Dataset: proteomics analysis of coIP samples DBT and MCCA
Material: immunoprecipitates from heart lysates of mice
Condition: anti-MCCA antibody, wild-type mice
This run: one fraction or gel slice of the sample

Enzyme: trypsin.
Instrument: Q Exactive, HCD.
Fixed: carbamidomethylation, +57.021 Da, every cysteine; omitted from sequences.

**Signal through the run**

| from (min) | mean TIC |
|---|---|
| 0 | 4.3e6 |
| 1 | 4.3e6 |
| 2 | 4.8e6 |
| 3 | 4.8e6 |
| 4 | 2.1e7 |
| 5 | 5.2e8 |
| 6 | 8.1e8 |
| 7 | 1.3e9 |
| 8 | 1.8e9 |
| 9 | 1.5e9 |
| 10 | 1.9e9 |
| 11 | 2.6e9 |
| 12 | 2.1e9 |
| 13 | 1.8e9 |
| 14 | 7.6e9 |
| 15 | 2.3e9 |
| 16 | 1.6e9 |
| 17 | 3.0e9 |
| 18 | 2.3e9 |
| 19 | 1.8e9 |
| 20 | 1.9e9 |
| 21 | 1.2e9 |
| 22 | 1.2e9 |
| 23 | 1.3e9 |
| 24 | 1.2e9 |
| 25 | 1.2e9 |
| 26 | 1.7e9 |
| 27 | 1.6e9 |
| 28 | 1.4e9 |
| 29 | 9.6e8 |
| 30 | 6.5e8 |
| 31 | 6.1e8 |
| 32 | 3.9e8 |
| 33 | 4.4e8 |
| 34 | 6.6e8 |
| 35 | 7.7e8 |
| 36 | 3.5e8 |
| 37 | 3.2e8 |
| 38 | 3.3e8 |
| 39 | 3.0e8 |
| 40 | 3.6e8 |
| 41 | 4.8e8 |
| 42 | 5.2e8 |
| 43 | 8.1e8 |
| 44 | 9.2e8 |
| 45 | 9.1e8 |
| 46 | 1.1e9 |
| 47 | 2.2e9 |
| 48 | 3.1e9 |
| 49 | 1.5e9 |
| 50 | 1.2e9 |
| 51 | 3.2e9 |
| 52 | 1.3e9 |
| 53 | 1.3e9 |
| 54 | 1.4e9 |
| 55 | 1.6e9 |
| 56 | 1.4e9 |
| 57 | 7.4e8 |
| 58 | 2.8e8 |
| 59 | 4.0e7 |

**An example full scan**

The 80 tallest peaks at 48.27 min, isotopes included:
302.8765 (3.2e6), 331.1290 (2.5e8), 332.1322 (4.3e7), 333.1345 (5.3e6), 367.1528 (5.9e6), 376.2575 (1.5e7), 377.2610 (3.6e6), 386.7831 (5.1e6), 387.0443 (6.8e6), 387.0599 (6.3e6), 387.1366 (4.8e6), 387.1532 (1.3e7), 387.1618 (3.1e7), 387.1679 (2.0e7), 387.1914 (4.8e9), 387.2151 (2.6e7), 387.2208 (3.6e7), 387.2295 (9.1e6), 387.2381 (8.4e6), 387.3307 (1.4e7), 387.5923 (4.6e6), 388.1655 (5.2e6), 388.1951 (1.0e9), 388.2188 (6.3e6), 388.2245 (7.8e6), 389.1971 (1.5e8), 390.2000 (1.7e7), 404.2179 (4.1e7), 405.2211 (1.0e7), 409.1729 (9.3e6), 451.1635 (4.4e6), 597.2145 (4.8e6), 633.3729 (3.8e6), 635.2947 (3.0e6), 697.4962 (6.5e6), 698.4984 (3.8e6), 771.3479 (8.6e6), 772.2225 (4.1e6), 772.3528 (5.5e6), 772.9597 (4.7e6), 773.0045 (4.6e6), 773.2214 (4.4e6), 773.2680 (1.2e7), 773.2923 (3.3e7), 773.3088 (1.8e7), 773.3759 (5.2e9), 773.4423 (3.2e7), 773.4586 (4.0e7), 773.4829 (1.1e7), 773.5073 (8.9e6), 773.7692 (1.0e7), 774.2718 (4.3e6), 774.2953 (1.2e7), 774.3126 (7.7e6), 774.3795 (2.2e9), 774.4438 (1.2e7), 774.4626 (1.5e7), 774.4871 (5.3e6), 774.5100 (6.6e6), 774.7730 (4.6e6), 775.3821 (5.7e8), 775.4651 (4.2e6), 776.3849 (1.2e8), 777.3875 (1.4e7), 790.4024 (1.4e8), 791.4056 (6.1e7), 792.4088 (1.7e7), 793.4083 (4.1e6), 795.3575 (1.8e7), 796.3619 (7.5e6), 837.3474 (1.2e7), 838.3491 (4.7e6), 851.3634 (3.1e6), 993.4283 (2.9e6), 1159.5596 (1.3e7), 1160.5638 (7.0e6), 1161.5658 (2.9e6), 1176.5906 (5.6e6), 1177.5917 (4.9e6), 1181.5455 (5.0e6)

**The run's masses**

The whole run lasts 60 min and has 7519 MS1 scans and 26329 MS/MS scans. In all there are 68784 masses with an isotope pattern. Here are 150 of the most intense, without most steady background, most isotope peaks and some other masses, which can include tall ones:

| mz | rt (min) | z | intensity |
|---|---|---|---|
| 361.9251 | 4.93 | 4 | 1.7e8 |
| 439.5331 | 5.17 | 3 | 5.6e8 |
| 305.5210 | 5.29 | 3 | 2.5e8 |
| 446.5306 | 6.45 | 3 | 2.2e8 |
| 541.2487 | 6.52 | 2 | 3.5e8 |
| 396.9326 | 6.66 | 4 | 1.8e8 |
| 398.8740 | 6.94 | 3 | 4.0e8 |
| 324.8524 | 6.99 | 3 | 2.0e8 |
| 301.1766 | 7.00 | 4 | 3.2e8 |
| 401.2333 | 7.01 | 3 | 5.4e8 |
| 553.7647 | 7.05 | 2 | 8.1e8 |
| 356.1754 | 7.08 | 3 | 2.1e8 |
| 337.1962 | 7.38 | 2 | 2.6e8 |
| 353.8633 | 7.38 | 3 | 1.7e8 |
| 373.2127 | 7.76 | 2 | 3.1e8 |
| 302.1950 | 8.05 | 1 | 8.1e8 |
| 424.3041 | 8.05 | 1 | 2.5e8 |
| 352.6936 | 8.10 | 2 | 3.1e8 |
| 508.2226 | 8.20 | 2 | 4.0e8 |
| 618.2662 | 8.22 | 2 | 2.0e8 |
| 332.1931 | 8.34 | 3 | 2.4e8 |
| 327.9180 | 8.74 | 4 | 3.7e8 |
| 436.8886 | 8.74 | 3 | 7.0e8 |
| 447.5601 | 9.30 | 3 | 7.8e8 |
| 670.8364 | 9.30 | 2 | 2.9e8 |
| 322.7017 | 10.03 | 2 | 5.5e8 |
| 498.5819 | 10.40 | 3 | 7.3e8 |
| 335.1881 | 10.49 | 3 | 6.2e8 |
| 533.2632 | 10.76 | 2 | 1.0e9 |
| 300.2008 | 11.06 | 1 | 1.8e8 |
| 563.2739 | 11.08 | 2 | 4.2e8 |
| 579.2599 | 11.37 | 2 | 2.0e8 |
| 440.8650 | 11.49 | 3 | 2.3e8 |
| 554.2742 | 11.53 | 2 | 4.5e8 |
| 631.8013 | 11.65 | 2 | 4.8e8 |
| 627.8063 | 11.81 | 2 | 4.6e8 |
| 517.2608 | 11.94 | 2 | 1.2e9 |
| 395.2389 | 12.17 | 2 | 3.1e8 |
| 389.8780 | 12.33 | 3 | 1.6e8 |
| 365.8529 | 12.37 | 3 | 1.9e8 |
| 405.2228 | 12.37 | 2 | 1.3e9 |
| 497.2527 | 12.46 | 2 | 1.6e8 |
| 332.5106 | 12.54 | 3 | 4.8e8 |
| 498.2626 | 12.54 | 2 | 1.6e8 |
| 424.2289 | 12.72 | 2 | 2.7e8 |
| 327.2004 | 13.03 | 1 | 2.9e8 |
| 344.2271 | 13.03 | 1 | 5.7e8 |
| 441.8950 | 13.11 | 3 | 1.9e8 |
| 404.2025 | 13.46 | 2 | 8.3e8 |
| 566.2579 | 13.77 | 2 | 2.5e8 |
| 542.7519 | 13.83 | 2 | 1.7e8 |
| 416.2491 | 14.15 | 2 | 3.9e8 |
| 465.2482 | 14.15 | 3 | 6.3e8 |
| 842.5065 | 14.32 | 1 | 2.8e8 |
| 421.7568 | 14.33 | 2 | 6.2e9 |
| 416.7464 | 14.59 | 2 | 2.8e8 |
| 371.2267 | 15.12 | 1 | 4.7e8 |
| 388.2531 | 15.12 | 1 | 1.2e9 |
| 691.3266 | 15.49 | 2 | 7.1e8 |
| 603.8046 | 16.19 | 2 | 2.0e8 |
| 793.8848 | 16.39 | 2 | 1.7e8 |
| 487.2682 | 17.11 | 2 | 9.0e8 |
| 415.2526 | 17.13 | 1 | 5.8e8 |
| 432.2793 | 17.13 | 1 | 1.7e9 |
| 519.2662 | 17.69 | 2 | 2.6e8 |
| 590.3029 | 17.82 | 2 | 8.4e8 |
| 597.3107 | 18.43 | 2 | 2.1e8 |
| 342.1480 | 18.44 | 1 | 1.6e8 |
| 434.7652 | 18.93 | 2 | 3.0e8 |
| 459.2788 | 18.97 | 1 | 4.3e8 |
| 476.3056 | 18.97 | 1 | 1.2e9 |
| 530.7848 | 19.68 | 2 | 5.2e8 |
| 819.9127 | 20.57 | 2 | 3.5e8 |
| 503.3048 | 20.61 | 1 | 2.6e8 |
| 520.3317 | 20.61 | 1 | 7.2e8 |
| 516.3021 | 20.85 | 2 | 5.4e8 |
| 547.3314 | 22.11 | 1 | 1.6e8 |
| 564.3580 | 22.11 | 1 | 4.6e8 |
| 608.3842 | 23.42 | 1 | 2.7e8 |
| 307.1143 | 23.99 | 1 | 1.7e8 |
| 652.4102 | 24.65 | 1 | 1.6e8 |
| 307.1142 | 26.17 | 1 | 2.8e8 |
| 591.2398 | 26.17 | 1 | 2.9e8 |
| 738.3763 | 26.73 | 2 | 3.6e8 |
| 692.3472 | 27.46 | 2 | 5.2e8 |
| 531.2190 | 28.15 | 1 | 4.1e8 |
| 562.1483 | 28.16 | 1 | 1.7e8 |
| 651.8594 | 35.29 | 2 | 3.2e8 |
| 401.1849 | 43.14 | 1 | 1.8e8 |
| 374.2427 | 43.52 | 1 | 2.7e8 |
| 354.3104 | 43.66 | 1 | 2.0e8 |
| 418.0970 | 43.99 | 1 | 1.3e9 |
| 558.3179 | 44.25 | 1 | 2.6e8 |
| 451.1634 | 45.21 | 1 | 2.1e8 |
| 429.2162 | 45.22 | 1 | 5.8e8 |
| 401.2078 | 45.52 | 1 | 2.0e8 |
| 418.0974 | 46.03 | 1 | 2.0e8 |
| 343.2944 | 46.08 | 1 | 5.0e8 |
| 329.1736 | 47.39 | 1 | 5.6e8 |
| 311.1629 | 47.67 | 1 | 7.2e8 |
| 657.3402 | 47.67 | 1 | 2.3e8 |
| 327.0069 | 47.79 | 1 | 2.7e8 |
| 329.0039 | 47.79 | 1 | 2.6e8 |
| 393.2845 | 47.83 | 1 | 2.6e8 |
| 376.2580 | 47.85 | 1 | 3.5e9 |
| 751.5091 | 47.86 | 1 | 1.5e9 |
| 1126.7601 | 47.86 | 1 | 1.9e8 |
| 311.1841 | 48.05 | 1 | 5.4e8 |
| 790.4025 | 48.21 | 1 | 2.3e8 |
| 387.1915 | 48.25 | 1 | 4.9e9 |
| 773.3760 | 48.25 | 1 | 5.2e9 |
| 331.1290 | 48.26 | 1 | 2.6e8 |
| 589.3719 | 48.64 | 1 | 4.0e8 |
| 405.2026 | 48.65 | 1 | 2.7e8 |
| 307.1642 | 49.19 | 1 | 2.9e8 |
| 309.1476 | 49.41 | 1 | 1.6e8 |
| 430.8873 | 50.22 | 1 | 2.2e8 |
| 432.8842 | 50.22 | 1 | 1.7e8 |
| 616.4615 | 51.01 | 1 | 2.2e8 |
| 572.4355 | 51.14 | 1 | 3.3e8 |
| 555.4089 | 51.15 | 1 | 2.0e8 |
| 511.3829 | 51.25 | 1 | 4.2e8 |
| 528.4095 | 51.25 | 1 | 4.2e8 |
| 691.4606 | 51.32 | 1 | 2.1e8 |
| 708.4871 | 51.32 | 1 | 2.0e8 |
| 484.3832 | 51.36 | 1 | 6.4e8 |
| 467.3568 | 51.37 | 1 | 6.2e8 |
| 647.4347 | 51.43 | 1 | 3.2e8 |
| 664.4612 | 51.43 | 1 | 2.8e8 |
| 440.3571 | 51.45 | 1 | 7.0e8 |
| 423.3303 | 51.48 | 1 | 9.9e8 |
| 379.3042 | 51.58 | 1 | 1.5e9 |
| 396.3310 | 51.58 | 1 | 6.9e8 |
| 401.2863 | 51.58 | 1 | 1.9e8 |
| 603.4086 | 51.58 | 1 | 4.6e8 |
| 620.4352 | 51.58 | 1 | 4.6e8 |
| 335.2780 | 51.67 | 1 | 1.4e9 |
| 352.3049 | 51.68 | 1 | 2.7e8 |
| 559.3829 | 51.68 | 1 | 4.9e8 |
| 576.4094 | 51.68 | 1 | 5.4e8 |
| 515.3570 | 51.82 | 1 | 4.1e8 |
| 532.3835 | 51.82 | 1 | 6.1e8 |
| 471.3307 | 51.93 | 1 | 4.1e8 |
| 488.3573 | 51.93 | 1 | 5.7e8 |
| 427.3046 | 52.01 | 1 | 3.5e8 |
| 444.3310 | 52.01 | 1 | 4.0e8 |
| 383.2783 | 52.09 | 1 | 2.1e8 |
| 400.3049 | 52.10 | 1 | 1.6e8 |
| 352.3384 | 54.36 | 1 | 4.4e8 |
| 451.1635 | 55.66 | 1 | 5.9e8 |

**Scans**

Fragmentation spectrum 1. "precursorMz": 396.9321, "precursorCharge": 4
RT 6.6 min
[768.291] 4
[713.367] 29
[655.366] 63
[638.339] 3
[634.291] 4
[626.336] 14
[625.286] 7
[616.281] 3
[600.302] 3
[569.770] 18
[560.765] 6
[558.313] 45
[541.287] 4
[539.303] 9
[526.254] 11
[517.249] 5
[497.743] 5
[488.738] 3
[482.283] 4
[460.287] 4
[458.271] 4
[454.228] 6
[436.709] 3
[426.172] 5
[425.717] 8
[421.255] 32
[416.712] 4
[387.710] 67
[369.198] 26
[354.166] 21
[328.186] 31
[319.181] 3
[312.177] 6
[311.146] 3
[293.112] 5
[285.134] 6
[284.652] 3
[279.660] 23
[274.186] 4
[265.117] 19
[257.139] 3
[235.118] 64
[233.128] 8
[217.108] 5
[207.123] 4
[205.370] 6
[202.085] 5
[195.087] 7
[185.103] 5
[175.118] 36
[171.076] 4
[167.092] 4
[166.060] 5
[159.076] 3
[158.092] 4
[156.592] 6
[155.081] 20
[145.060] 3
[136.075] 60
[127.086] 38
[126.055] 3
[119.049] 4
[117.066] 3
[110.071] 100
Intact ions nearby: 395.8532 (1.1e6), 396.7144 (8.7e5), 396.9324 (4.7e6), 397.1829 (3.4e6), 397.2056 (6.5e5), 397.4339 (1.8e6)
Rank 1: GPYESGSGHSSGLGHR
Certainty: high
Source protein: Hornerin (HRNR, Q86YZ3, Homo sapiens), a common contaminant
Annotation:
y(1)	175.12
y(2)	312.18
y(2)²⁺	156.59
y(3)	369.20
y(3)²⁺	185.10
y(4)	482.28
y(5)	539.30
y(6)	626.34
y(7)	713.37
y(8)²⁺	425.72
y(9)²⁺	454.23
y(10)²⁺	497.74
y(11)²⁺	526.25
y(12)²⁺	569.77
y(13)²⁺	634.29
b(2)	155.08
y(1)-NH3	158.09
y(8)-H2O²⁺	416.71
y(10)-H2O²⁺	488.74
y(11)-H2O²⁺	517.25
y(12)-H2O²⁺	560.77
y(13)-H2O²⁺	625.29
a(2)	127.09
SG-CO internal	117.07
SG internal	145.06
GH-CO internal	167.09
GH internal	195.09
YE-CO internal	265.12
YE internal	293.11
imm. H	110.07
imm. Y	136.08

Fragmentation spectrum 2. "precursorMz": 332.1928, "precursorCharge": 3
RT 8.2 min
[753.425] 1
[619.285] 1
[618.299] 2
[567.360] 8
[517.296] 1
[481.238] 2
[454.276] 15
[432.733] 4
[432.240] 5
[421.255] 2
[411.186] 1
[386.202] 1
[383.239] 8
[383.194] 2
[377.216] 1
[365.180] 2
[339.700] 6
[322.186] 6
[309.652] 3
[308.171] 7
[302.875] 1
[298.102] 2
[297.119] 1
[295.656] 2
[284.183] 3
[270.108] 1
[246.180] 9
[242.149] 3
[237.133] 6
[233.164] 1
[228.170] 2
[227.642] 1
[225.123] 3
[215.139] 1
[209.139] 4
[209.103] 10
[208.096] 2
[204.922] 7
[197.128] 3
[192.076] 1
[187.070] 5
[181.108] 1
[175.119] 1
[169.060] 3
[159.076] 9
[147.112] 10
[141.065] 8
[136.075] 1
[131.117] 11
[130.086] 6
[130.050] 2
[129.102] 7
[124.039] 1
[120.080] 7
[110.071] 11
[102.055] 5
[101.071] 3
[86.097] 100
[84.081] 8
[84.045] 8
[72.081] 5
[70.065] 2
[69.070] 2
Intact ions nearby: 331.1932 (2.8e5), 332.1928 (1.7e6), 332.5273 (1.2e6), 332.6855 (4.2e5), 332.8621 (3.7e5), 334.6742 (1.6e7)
Rank 1: LQGEIAHVK
Certainty: high
Source protein: Keratin, type II cytoskeletal 2 epidermal (KRT2, P35908, Homo sapiens) (or a close relative), a common contaminant
Annotation:
y(1)	147.11
y(2)	246.18
y(3)	383.24
y(4)	454.28
y(4)²⁺	227.64
y(5)	567.36
y(5)²⁺	284.18
y(7)	753.43
y(7)²⁺	377.22
b(2)	242.15
y(1)-H2O	129.10
y(1)-NH3	130.09
y(2)-H2O	228.17
y(6)-H2O²⁺	339.70
y(8)-H2O²⁺	432.24
y(8)-NH3²⁺	432.73
b(2)-NH3	225.12
b(4)-NH3	411.19
GE-CO internal	159.08
GE-H2O internal	169.06
AH-CO internal	181.11
GE internal	187.07
AH internal	209.10
HV-CO internal	209.14
HV internal	237.13
AHV internal	308.17
IAH internal	322.19
IAHV internal	421.26
imm. V	72.08
imm. E-H2O	84.05
imm. K-NH3	84.08
imm. L/I	86.10
imm. Q	101.07
imm. E	102.06
imm. H	110.07

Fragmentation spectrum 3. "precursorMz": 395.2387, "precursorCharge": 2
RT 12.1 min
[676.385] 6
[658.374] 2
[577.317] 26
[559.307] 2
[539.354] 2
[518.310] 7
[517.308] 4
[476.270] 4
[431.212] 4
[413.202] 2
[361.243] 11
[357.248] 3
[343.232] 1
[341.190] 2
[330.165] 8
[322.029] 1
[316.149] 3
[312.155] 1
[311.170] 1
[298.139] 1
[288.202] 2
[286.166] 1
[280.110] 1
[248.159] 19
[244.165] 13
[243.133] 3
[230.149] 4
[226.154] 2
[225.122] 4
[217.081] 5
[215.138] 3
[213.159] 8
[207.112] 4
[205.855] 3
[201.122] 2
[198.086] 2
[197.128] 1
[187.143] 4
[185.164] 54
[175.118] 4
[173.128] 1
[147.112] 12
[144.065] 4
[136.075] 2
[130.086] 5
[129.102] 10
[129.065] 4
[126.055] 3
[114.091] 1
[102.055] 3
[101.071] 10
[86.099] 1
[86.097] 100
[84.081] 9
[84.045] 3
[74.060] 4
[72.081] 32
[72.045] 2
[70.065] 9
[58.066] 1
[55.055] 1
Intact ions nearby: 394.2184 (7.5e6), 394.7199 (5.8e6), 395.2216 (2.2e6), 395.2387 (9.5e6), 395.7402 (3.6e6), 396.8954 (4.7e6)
Rank 1: LVTDLTK
Certainty: high
Source protein: Albumin (ALB, P02769, Bos taurus), a common contaminant
Annotation:
y(1)	147.11
y(2)	248.16
y(3)	361.24
y(4)	476.27
y(5)	577.32
y(6)	676.39
b(2)	213.16
y(1)-H2O	129.10
y(1)-NH3	130.09
y(2)-H2O	230.15
y(3)-H2O	343.23
y(5)-H2O	559.31
y(6)-H2O	658.37
a(2)	185.16
VT-CO internal	173.13
LT-CO internal	187.14
LT-H2O internal	197.13
VT internal	201.12
LT internal	215.14
TD internal	217.08
VTD-H2O internal	298.14
TDL-H2O internal	312.16
VTD internal	316.15
TDL internal	330.17
TDLT internal	431.21
imm. V	72.08
imm. T	74.06
imm. K-NH3	84.08
imm. L/I	86.10

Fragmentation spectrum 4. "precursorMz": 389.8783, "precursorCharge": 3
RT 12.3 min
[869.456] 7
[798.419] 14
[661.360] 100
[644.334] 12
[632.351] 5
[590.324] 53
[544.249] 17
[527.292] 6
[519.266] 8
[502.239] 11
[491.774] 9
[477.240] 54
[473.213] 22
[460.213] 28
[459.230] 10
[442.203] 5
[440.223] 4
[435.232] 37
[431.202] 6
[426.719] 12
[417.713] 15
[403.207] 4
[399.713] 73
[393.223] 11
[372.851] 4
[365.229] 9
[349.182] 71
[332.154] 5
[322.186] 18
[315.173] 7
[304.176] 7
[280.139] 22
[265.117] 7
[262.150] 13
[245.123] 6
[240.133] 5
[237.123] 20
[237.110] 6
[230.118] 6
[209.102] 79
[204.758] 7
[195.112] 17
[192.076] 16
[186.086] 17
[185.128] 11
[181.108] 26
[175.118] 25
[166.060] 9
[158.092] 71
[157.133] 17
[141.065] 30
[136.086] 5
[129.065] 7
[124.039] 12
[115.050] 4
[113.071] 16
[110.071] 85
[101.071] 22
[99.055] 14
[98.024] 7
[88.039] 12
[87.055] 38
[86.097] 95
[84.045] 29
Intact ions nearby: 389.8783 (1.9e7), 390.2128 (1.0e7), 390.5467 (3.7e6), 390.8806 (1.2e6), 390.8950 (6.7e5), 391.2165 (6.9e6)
Rank 1: NALAHALQSSR
Certainty: high
Source protein: Myosin-6 (Myh6, Q02566) (or a close relative)
Annotation:
y(1)	175.12
y(2)	262.15
y(3)	349.18
y(4)	477.24
y(5)	590.32
y(6)	661.36
y(7)	798.42
y(7)²⁺	399.71
y(8)	869.46
y(8)²⁺	435.23
y(9)²⁺	491.77
y(10)²⁺	527.29
b(2)	186.09
y(2)-NH3	245.12
y(3)-NH3	332.15
y(4)-H2O	459.23
y(4)-NH3	460.21
y(4)-H2O²⁺	230.12
y(6)-NH3	644.33
y(8)-NH3²⁺	426.72
a(1)	87.06
a(2)	158.09
AL-CO internal	157.13
AH-CO internal	181.11
AL internal	185.13
AH internal	209.10
AHA internal	280.14
LAH internal	322.19
ALAH internal	393.22
imm. Q-NH3	84.05
imm. L/I	86.10
imm. Q	101.07
imm. H	110.07

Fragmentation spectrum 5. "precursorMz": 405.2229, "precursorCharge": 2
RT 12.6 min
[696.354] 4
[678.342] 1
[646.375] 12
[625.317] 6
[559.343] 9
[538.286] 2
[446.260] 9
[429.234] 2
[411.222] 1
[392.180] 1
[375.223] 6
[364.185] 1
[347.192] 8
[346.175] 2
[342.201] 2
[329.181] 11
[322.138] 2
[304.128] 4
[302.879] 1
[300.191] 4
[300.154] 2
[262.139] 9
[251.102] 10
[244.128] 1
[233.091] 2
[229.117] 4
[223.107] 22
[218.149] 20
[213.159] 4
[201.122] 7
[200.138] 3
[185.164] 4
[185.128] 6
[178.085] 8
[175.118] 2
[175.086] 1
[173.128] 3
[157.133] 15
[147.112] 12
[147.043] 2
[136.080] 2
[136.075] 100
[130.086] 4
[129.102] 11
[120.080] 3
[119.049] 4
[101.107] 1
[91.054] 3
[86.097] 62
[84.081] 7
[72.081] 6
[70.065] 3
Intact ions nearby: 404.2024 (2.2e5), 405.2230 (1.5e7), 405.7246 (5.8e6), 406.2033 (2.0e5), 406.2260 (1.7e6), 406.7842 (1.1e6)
Rank 1: YSLVEAK
Certainty: high
Source protein: Desmoplakin (Dsp, E9Q557)
Annotation:
y(1)	147.11
y(2)	218.15
y(3)	347.19
y(4)	446.26
y(5)	559.34
y(6)	646.38
b(2)	251.10
b(3)	364.19
y(1)-H2O	129.10
y(1)-NH3	130.09
y(2)-H2O	200.14
y(2)-NH3	201.12
y(3)-H2O	329.18
y(4)-NH3	429.23
b(2)-H2O	233.09
b(3)-H2O	346.18
a(2)	223.11
LV-CO internal	185.16
LV internal	213.16
VE internal	229.12
VEA internal	300.15
SLV internal	300.19
LVE internal	342.20
imm. V	72.08
imm. K-NH3	84.08
imm. L/I	86.10
imm. K	101.11
imm. Y	136.08

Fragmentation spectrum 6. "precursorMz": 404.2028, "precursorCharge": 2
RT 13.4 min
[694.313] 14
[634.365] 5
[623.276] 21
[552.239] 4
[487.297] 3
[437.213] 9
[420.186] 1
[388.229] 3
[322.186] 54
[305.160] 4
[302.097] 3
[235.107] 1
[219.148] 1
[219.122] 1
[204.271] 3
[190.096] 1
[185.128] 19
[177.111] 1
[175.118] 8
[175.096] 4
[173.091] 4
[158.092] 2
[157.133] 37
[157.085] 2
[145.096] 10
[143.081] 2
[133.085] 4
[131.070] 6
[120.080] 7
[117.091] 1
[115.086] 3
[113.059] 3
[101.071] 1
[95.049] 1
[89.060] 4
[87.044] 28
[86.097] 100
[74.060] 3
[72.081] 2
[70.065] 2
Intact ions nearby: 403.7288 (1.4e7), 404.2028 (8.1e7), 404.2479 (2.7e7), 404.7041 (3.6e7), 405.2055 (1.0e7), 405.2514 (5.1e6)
Rank 1: LAADDFR
Certainty: high
Source protein: Keratin, type I cytoskeletal 10 (KRT10, P13645, Homo sapiens) (or a close relative), a common contaminant
Annotation:
y(1)	175.12
y(2)	322.19
y(3)	437.21
y(4)	552.24
y(5)	623.28
y(6)	694.31
b(2)	185.13
y(1)-NH3	158.09
y(2)-NH3	305.16
y(3)-NH3	420.19
a(2)	157.13
AA-CO internal	115.09
AA internal	143.08
ADD internal	302.10
imm. L/I	86.10
imm. F	120.08

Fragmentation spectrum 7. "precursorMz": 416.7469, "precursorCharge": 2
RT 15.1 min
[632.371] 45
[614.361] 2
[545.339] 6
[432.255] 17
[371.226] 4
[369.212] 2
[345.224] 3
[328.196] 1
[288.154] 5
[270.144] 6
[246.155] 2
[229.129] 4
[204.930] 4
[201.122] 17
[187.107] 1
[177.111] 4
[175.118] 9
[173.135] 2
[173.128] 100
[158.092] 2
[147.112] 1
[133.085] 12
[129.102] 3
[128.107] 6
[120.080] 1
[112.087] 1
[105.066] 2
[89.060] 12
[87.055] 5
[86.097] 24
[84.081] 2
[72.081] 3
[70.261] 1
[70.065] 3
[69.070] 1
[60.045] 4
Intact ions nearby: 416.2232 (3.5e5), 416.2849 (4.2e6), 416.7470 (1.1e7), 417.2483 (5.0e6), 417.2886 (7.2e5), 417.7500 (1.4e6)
Rank 1: SISISVAR
Certainty: high
Source protein: Keratin, type II cytoskeletal 1 (KRT1, P04264, Homo sapiens) (or a close relative), a common contaminant
Annotation:
y(1)	175.12
y(2)	246.16
y(3)	345.22
y(4)	432.26
y(5)	545.34
y(6)	632.37
b(2)	201.12
b(3)	288.15
y(1)-NH3	158.09
y(2)-NH3	229.13
y(3)-NH3	328.20
y(6)-H2O	614.36
b(3)-H2O	270.14
a(1)	60.05
a(2)	173.13
SV internal	187.11
ISVA internal	371.23
imm. V	72.08
imm. L/I	86.10
imm. R-NH3	112.09

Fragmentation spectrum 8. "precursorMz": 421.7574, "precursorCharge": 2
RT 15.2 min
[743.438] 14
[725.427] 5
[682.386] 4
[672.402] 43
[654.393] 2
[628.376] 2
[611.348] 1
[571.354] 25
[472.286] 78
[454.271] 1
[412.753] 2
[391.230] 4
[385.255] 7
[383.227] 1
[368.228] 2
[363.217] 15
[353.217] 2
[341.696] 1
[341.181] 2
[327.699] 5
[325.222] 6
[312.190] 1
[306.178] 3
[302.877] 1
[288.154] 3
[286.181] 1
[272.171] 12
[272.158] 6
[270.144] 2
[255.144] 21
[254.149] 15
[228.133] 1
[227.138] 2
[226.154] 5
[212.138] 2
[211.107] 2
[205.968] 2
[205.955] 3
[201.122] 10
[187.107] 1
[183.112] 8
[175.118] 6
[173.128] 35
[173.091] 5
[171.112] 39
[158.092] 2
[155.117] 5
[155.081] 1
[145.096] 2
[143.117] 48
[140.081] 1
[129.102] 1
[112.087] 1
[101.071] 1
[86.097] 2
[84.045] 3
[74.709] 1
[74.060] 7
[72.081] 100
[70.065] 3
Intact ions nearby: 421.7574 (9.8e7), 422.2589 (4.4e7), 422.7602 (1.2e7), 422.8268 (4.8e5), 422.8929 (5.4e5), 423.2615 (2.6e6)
Rank 1: VATVSLPR
Certainty: high
Source protein: Trypsin (P00761, Sus scrofa), a common contaminant
Annotation:
y(1)	175.12
y(2)	272.17
y(3)	385.26
y(4)	472.29
y(5)²⁺	286.18
y(6)	672.40
y(7)	743.44
b(2)	171.11
b(3)	272.16
y(1)-NH3	158.09
y(2)-NH3	255.14
y(3)-NH3	368.23
y(4)-H2O	454.27
y(4)-NH3²⁺	228.13
y(6)-H2O	654.39
y(6)-H2O²⁺	327.70
y(7)-H2O	725.43
y(7)-H2O²⁺	363.22
b(3)-H2O	254.15
b(4)-H2O	353.22
a(2)	143.12
parent-H2O²⁺	412.75
AT-CO internal	145.10
AT-H2O internal	155.08
AT internal	173.09
TV-CO internal	173.13
TV-H2O internal	183.11
VS internal	187.11
TV internal	201.12
TVS-H2O internal	270.14
TVS internal	288.15
imm. P	70.07
imm. V	72.08
imm. T	74.06
imm. L/I	86.10
imm. R-NH3	112.09

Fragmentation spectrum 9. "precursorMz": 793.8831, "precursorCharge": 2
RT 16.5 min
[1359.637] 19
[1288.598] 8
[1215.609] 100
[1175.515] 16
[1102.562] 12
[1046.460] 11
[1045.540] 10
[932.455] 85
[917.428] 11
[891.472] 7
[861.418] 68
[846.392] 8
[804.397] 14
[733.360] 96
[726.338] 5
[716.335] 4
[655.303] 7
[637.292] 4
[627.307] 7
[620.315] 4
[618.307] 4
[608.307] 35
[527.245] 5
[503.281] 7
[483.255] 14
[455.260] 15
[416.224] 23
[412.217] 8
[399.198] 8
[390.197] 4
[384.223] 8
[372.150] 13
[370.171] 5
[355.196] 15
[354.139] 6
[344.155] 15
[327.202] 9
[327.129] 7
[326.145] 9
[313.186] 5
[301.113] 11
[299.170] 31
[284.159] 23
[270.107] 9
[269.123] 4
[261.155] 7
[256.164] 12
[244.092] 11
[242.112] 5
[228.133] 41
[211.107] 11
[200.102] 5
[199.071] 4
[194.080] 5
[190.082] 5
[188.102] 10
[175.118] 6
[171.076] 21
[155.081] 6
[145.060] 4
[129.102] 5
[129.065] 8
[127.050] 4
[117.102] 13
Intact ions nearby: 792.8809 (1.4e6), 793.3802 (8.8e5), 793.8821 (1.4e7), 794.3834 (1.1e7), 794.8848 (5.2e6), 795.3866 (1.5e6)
Rank 1: VQALEEANNDLENK
Certainty: high
Source protein: Keratin, type I cytoskeletal 9 (KRT9, P35527, Homo sapiens) (or a close relative), a common contaminant
Annotation:
y(2)	261.16
y(3)	390.20
y(4)	503.28
y(5)	618.31
y(7)	846.39
y(8)	917.43
y(10)	1175.52
y(11)	1288.60
y(12)	1359.64
b(2)	228.13
b(3)	299.17
y(1)-H2O	129.10
b(2)-NH3	211.11

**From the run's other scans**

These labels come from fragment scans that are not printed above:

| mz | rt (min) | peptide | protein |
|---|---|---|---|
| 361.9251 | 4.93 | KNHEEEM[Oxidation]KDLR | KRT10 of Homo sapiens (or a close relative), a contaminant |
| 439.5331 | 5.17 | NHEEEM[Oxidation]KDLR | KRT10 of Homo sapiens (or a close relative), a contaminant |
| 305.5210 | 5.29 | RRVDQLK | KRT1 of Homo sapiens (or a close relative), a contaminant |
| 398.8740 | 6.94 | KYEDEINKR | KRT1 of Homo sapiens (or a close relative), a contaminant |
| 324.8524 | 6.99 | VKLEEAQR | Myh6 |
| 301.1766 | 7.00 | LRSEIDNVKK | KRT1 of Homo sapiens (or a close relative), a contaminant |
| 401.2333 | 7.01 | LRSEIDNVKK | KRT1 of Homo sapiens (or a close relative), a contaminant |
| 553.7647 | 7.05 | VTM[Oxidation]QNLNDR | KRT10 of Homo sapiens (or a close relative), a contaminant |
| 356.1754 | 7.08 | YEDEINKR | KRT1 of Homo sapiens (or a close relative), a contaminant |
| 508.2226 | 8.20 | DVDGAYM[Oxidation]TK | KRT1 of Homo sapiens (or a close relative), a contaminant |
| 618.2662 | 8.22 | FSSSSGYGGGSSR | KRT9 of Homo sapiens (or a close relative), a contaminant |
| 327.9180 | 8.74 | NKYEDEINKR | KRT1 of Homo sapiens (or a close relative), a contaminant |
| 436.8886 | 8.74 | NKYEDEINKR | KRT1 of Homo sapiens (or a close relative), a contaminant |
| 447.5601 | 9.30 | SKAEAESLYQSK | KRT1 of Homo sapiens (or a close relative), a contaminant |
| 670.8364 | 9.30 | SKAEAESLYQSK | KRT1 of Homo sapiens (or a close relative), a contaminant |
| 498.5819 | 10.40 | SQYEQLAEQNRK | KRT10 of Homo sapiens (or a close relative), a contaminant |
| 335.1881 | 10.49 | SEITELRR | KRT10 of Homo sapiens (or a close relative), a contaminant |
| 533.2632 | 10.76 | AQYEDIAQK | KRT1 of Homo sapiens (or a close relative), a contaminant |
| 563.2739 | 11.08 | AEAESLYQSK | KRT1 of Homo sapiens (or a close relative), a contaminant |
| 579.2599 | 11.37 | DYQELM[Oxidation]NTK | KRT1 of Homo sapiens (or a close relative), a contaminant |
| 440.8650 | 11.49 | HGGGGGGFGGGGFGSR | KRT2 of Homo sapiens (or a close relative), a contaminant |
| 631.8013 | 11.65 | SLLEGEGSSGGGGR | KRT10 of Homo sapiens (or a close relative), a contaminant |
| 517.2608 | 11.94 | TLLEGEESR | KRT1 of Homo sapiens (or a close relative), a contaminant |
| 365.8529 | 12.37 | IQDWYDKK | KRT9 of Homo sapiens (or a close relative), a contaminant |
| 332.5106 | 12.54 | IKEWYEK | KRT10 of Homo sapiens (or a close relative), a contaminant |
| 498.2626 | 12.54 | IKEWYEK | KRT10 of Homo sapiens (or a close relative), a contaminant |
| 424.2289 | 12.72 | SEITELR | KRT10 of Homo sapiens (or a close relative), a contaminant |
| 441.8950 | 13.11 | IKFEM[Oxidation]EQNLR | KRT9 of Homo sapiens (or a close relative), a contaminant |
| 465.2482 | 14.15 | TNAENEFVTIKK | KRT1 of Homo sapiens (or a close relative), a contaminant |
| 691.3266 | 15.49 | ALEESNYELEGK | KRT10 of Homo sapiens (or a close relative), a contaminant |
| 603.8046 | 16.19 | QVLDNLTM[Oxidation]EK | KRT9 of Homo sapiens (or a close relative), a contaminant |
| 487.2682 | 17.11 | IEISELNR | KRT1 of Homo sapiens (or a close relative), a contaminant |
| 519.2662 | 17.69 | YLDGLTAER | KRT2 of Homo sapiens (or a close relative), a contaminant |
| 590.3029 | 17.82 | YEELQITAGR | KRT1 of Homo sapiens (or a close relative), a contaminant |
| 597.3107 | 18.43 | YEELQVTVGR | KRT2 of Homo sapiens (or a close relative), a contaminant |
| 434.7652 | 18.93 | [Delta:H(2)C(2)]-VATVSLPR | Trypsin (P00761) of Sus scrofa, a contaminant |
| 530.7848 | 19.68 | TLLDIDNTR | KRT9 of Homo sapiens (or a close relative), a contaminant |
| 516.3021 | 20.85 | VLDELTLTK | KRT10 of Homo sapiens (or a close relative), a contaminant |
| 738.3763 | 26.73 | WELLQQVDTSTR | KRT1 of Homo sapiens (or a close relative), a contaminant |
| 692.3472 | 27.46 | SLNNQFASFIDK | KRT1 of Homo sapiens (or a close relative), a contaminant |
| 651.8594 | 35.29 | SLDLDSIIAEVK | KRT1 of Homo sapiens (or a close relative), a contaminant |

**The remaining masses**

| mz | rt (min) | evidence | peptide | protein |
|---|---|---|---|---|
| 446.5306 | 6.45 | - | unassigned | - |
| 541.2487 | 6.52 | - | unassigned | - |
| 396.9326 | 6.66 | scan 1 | GPYESGSGHSSGLGHR | HRNR of Homo sapiens, a contaminant |
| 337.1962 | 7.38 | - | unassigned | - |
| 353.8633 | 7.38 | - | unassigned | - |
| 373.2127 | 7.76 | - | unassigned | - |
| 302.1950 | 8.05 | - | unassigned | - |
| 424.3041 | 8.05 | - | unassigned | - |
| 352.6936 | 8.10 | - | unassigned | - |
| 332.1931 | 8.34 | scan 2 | LQGEIAHVK | KRT2 of Homo sapiens (or a close relative), a contaminant |
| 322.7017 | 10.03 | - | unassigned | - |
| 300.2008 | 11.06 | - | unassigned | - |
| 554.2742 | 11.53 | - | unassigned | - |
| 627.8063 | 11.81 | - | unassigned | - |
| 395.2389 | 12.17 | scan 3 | LVTDLTK | ALB of Bos taurus, a contaminant |
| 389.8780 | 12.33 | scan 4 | NALAHALQSSR | Myh6 (or a close relative) |
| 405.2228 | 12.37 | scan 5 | YSLVEAK | Dsp |
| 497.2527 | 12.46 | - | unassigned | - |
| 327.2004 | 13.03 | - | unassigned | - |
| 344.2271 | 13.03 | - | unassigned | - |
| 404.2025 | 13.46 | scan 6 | LAADDFR | KRT10 of Homo sapiens (or a close relative), a contaminant |
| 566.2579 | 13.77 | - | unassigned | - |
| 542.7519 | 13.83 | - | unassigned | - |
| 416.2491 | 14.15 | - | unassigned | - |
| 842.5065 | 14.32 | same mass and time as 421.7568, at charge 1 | VATVSLPR | Trypsin (P00761) of Sus scrofa, a contaminant |
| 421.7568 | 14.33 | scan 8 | VATVSLPR | Trypsin (P00761) of Sus scrofa, a contaminant |
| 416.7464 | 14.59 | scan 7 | SISISVAR | KRT1 of Homo sapiens (or a close relative), a contaminant |
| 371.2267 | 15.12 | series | likely an ethoxylated polymer, one of a series with steps of C2H4O | - |
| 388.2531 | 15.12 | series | likely an ethoxylated polymer, one of a series with steps of C2H4O | - |
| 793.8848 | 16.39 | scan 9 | VQALEEANNDLENK | KRT9 of Homo sapiens (or a close relative), a contaminant |
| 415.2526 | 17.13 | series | likely an ethoxylated polymer, one of a series with steps of C2H4O | - |
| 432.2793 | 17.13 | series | likely an ethoxylated polymer, one of a series with steps of C2H4O | - |
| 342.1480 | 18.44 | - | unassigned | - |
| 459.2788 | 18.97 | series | likely an ethoxylated polymer, one of a series with steps of C2H4O | - |
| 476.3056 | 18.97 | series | likely an ethoxylated polymer, one of a series with steps of C2H4O | - |
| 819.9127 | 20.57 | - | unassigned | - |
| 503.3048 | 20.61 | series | likely an ethoxylated polymer, one of a series with steps of C2H4O | - |
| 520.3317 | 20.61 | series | likely an ethoxylated polymer, one of a series with steps of C2H4O | - |
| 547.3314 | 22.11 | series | likely an ethoxylated polymer, one of a series with steps of C2H4O | - |
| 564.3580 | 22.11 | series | likely an ethoxylated polymer, one of a series with steps of C2H4O | - |
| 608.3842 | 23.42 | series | likely an ethoxylated polymer, one of a series with steps of C2H4O | - |
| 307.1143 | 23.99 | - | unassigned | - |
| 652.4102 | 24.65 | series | likely an ethoxylated polymer, one of a series with steps of C2H4O | - |
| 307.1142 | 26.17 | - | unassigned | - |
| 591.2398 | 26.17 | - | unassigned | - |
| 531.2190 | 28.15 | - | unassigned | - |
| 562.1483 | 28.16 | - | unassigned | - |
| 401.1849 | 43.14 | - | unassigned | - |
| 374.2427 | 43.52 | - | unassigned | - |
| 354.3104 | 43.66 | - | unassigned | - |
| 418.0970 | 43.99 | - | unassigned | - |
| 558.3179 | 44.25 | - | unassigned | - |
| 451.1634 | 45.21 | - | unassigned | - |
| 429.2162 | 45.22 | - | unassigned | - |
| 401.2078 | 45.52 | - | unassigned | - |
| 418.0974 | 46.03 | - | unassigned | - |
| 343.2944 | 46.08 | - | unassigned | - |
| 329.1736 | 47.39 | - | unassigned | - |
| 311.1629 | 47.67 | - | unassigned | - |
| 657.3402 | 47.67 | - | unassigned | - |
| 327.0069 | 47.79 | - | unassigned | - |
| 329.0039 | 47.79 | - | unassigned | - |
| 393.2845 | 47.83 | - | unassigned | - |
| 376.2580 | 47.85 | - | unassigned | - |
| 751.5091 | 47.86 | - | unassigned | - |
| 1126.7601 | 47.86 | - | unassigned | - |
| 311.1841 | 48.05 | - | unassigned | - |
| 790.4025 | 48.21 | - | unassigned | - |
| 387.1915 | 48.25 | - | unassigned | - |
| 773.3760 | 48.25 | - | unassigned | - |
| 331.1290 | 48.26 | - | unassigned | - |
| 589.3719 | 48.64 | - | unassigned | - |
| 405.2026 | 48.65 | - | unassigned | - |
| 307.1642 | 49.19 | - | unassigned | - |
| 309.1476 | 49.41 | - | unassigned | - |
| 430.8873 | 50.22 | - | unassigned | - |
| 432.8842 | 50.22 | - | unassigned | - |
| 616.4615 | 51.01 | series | likely an ethoxylated polymer, one of a series with steps of C2H4O | - |
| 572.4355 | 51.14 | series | likely an ethoxylated polymer, one of a series with steps of C2H4O | - |
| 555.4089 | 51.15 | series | likely an ethoxylated polymer, one of a series with steps of C2H4O | - |
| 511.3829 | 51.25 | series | likely an ethoxylated polymer, one of a series with steps of C2H4O | - |
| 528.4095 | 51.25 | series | likely an ethoxylated polymer, one of a series with steps of C2H4O | - |
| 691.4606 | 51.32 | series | likely an ethoxylated polymer, one of a series with steps of C2H4O | - |
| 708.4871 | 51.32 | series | likely an ethoxylated polymer, one of a series with steps of C2H4O | - |
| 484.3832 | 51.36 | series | likely an ethoxylated polymer, one of a series with steps of C2H4O | - |
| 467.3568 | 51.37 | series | likely an ethoxylated polymer, one of a series with steps of C2H4O | - |
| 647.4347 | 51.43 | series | likely an ethoxylated polymer, one of a series with steps of C2H4O | - |
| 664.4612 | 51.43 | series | likely an ethoxylated polymer, one of a series with steps of C2H4O | - |
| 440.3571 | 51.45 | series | likely an ethoxylated polymer, one of a series with steps of C2H4O | - |
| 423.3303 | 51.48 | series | likely an ethoxylated polymer, one of a series with steps of C2H4O | - |
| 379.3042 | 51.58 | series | likely an ethoxylated polymer, one of a series with steps of C2H4O | - |
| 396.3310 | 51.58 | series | likely an ethoxylated polymer, one of a series with steps of C2H4O | - |
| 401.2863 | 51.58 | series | likely an ethoxylated polymer, one of a series with steps of C2H4O | - |
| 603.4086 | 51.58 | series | likely an ethoxylated polymer, one of a series with steps of C2H4O | - |
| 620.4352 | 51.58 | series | likely an ethoxylated polymer, one of a series with steps of C2H4O | - |
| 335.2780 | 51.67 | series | likely an ethoxylated polymer, one of a series with steps of C2H4O | - |
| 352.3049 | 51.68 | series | likely an ethoxylated polymer, one of a series with steps of C2H4O | - |
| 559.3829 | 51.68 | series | likely an ethoxylated polymer, one of a series with steps of C2H4O | - |
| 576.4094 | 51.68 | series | likely an ethoxylated polymer, one of a series with steps of C2H4O | - |
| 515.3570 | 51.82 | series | likely an ethoxylated polymer, one of a series with steps of C2H4O | - |
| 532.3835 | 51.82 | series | likely an ethoxylated polymer, one of a series with steps of C2H4O | - |
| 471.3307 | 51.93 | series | likely an ethoxylated polymer, one of a series with steps of C2H4O | - |
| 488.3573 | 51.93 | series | likely an ethoxylated polymer, one of a series with steps of C2H4O | - |
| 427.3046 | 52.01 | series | likely an ethoxylated polymer, one of a series with steps of C2H4O | - |
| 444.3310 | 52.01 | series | likely an ethoxylated polymer, one of a series with steps of C2H4O | - |
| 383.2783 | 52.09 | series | likely an ethoxylated polymer, one of a series with steps of C2H4O | - |
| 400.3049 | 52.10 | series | likely an ethoxylated polymer, one of a series with steps of C2H4O | - |
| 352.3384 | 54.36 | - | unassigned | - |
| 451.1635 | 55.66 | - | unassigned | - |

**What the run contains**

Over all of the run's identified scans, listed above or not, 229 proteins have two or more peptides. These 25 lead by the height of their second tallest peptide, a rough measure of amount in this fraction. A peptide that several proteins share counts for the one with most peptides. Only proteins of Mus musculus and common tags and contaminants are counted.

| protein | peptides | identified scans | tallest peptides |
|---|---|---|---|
| Keratin, type II cytoskeletal 1 (KRT1, P04264, Homo sapiens), a common contaminant | 91 | 401 | 1.2e9 1.0e9 9.6e8 |
| Keratin, type I cytoskeletal 10 (KRT10, P13645, Homo sapiens), a common contaminant | 59 | 195 | 8.3e8 8.1e8 7.3e8 |
| Keratin, type I cytoskeletal 9 (KRT9, P35527, Homo sapiens), a common contaminant | 54 | 163 | 5.2e8 3.4e8 2.2e8 |
| Keratin, type II cytoskeletal 2 epidermal (KRT2, P35908, Homo sapiens), a common contaminant | 57 | 166 | 6.1e8 2.6e8 2.5e8 |
| Albumin (ALB, P02769, Bos taurus), a common contaminant | 54 | 155 | 3.1e8 2.0e8 1.9e8 |
| Myosin-6 (Myh6, Q02566) | 177 | 506 | 2.0e8 1.6e8 1.5e8 |
| Immunoglobulin G-binding protein G (spg, P06654, Streptococcus sp.), a common contaminant | 14 | 44 | 1.4e8 1.3e8 6.1e7 |
| Trypsin (P00761, Sus scrofa), a common contaminant | 7 | 69 | 6.2e9 1.2e8 1.5e7 |
| Keratin, type I cytoskeletal 14 (KRT14, P02533, Homo sapiens), a common contaminant | 32 | 57 | 1.0e8 9.3e7 7.3e7 |
| Methylcrotonoyl-CoA carboxylase subunit alpha, mitochondrial (Mccc1, Q99MR8) | 44 | 119 | 8.2e7 8.1e7 7.9e7 |
| Keratin, type II cytoskeletal 5 (KRT5, P13647, Homo sapiens), a common contaminant | 36 | 62 | 1.1e8 7.9e7 7.6e7 |
| Titin (Ttn, A2ASS6) | 1214 | 1770 | 8.5e7 7.1e7 4.2e7 |
| Beta-casein (CSN2, P02666, Bos taurus), a common contaminant | 4 | 4 | 9.8e7 5.0e7 1.7e7 |
| Basement membrane-specific heparan sulfate proteoglycan core protein (Hspg2, Q05793) | 123 | 203 | 5.7e7 4.6e7 4.5e7 |
| Laminin subunit alpha-2 (Lama2, Q60675) | 88 | 128 | 5.5e7 4.2e7 3.1e7 |
| Collagen alpha-1(I) chain (Col1a1, P11087) | 23 | 29 | 3.4e7 3.2e7 1.3e7 |
| ADP/ATP translocase 1 (Slc25a4, P48962) | 18 | 23 | 5.8e7 3.1e7 2.5e7 |
| Hornerin (HRNR, Q86YZ3, Homo sapiens), a common contaminant | 28 | 45 | 1.8e8 3.0e7 2.6e7 |
| Collagen alpha-1(IV) chain (Col4a1, P02463) | 7 | 15 | 5.0e7 2.9e7 2.8e7 |
| Myosin-9 (Myh9, Q8VDD5) | 119 | 180 | 4.6e7 2.7e7 2.6e7 |
| ATP synthase F(1) complex subunit alpha, mitochondrial (Atp5f1a, Q03265) | 26 | 35 | 3.7e7 2.7e7 2.6e7 |
| Collagen alpha-1(III) chain (Col3a1, P08121) | 20 | 27 | 4.2e7 2.7e7 2.5e7 |
| Desmoplakin (Dsp, E9Q557) | 138 | 174 | 1.3e9 2.6e7 2.4e7 |
| Collagen alpha-2(IV) chain (Col4a2, P08122) | 20 | 31 | 2.6e7 2.4e7 2.3e7 |
| Actin, alpha cardiac muscle 1 (Actc1, P68033) (or a close relative) | 11 | 15 | 3.3e7 2.4e7 2.2e7 |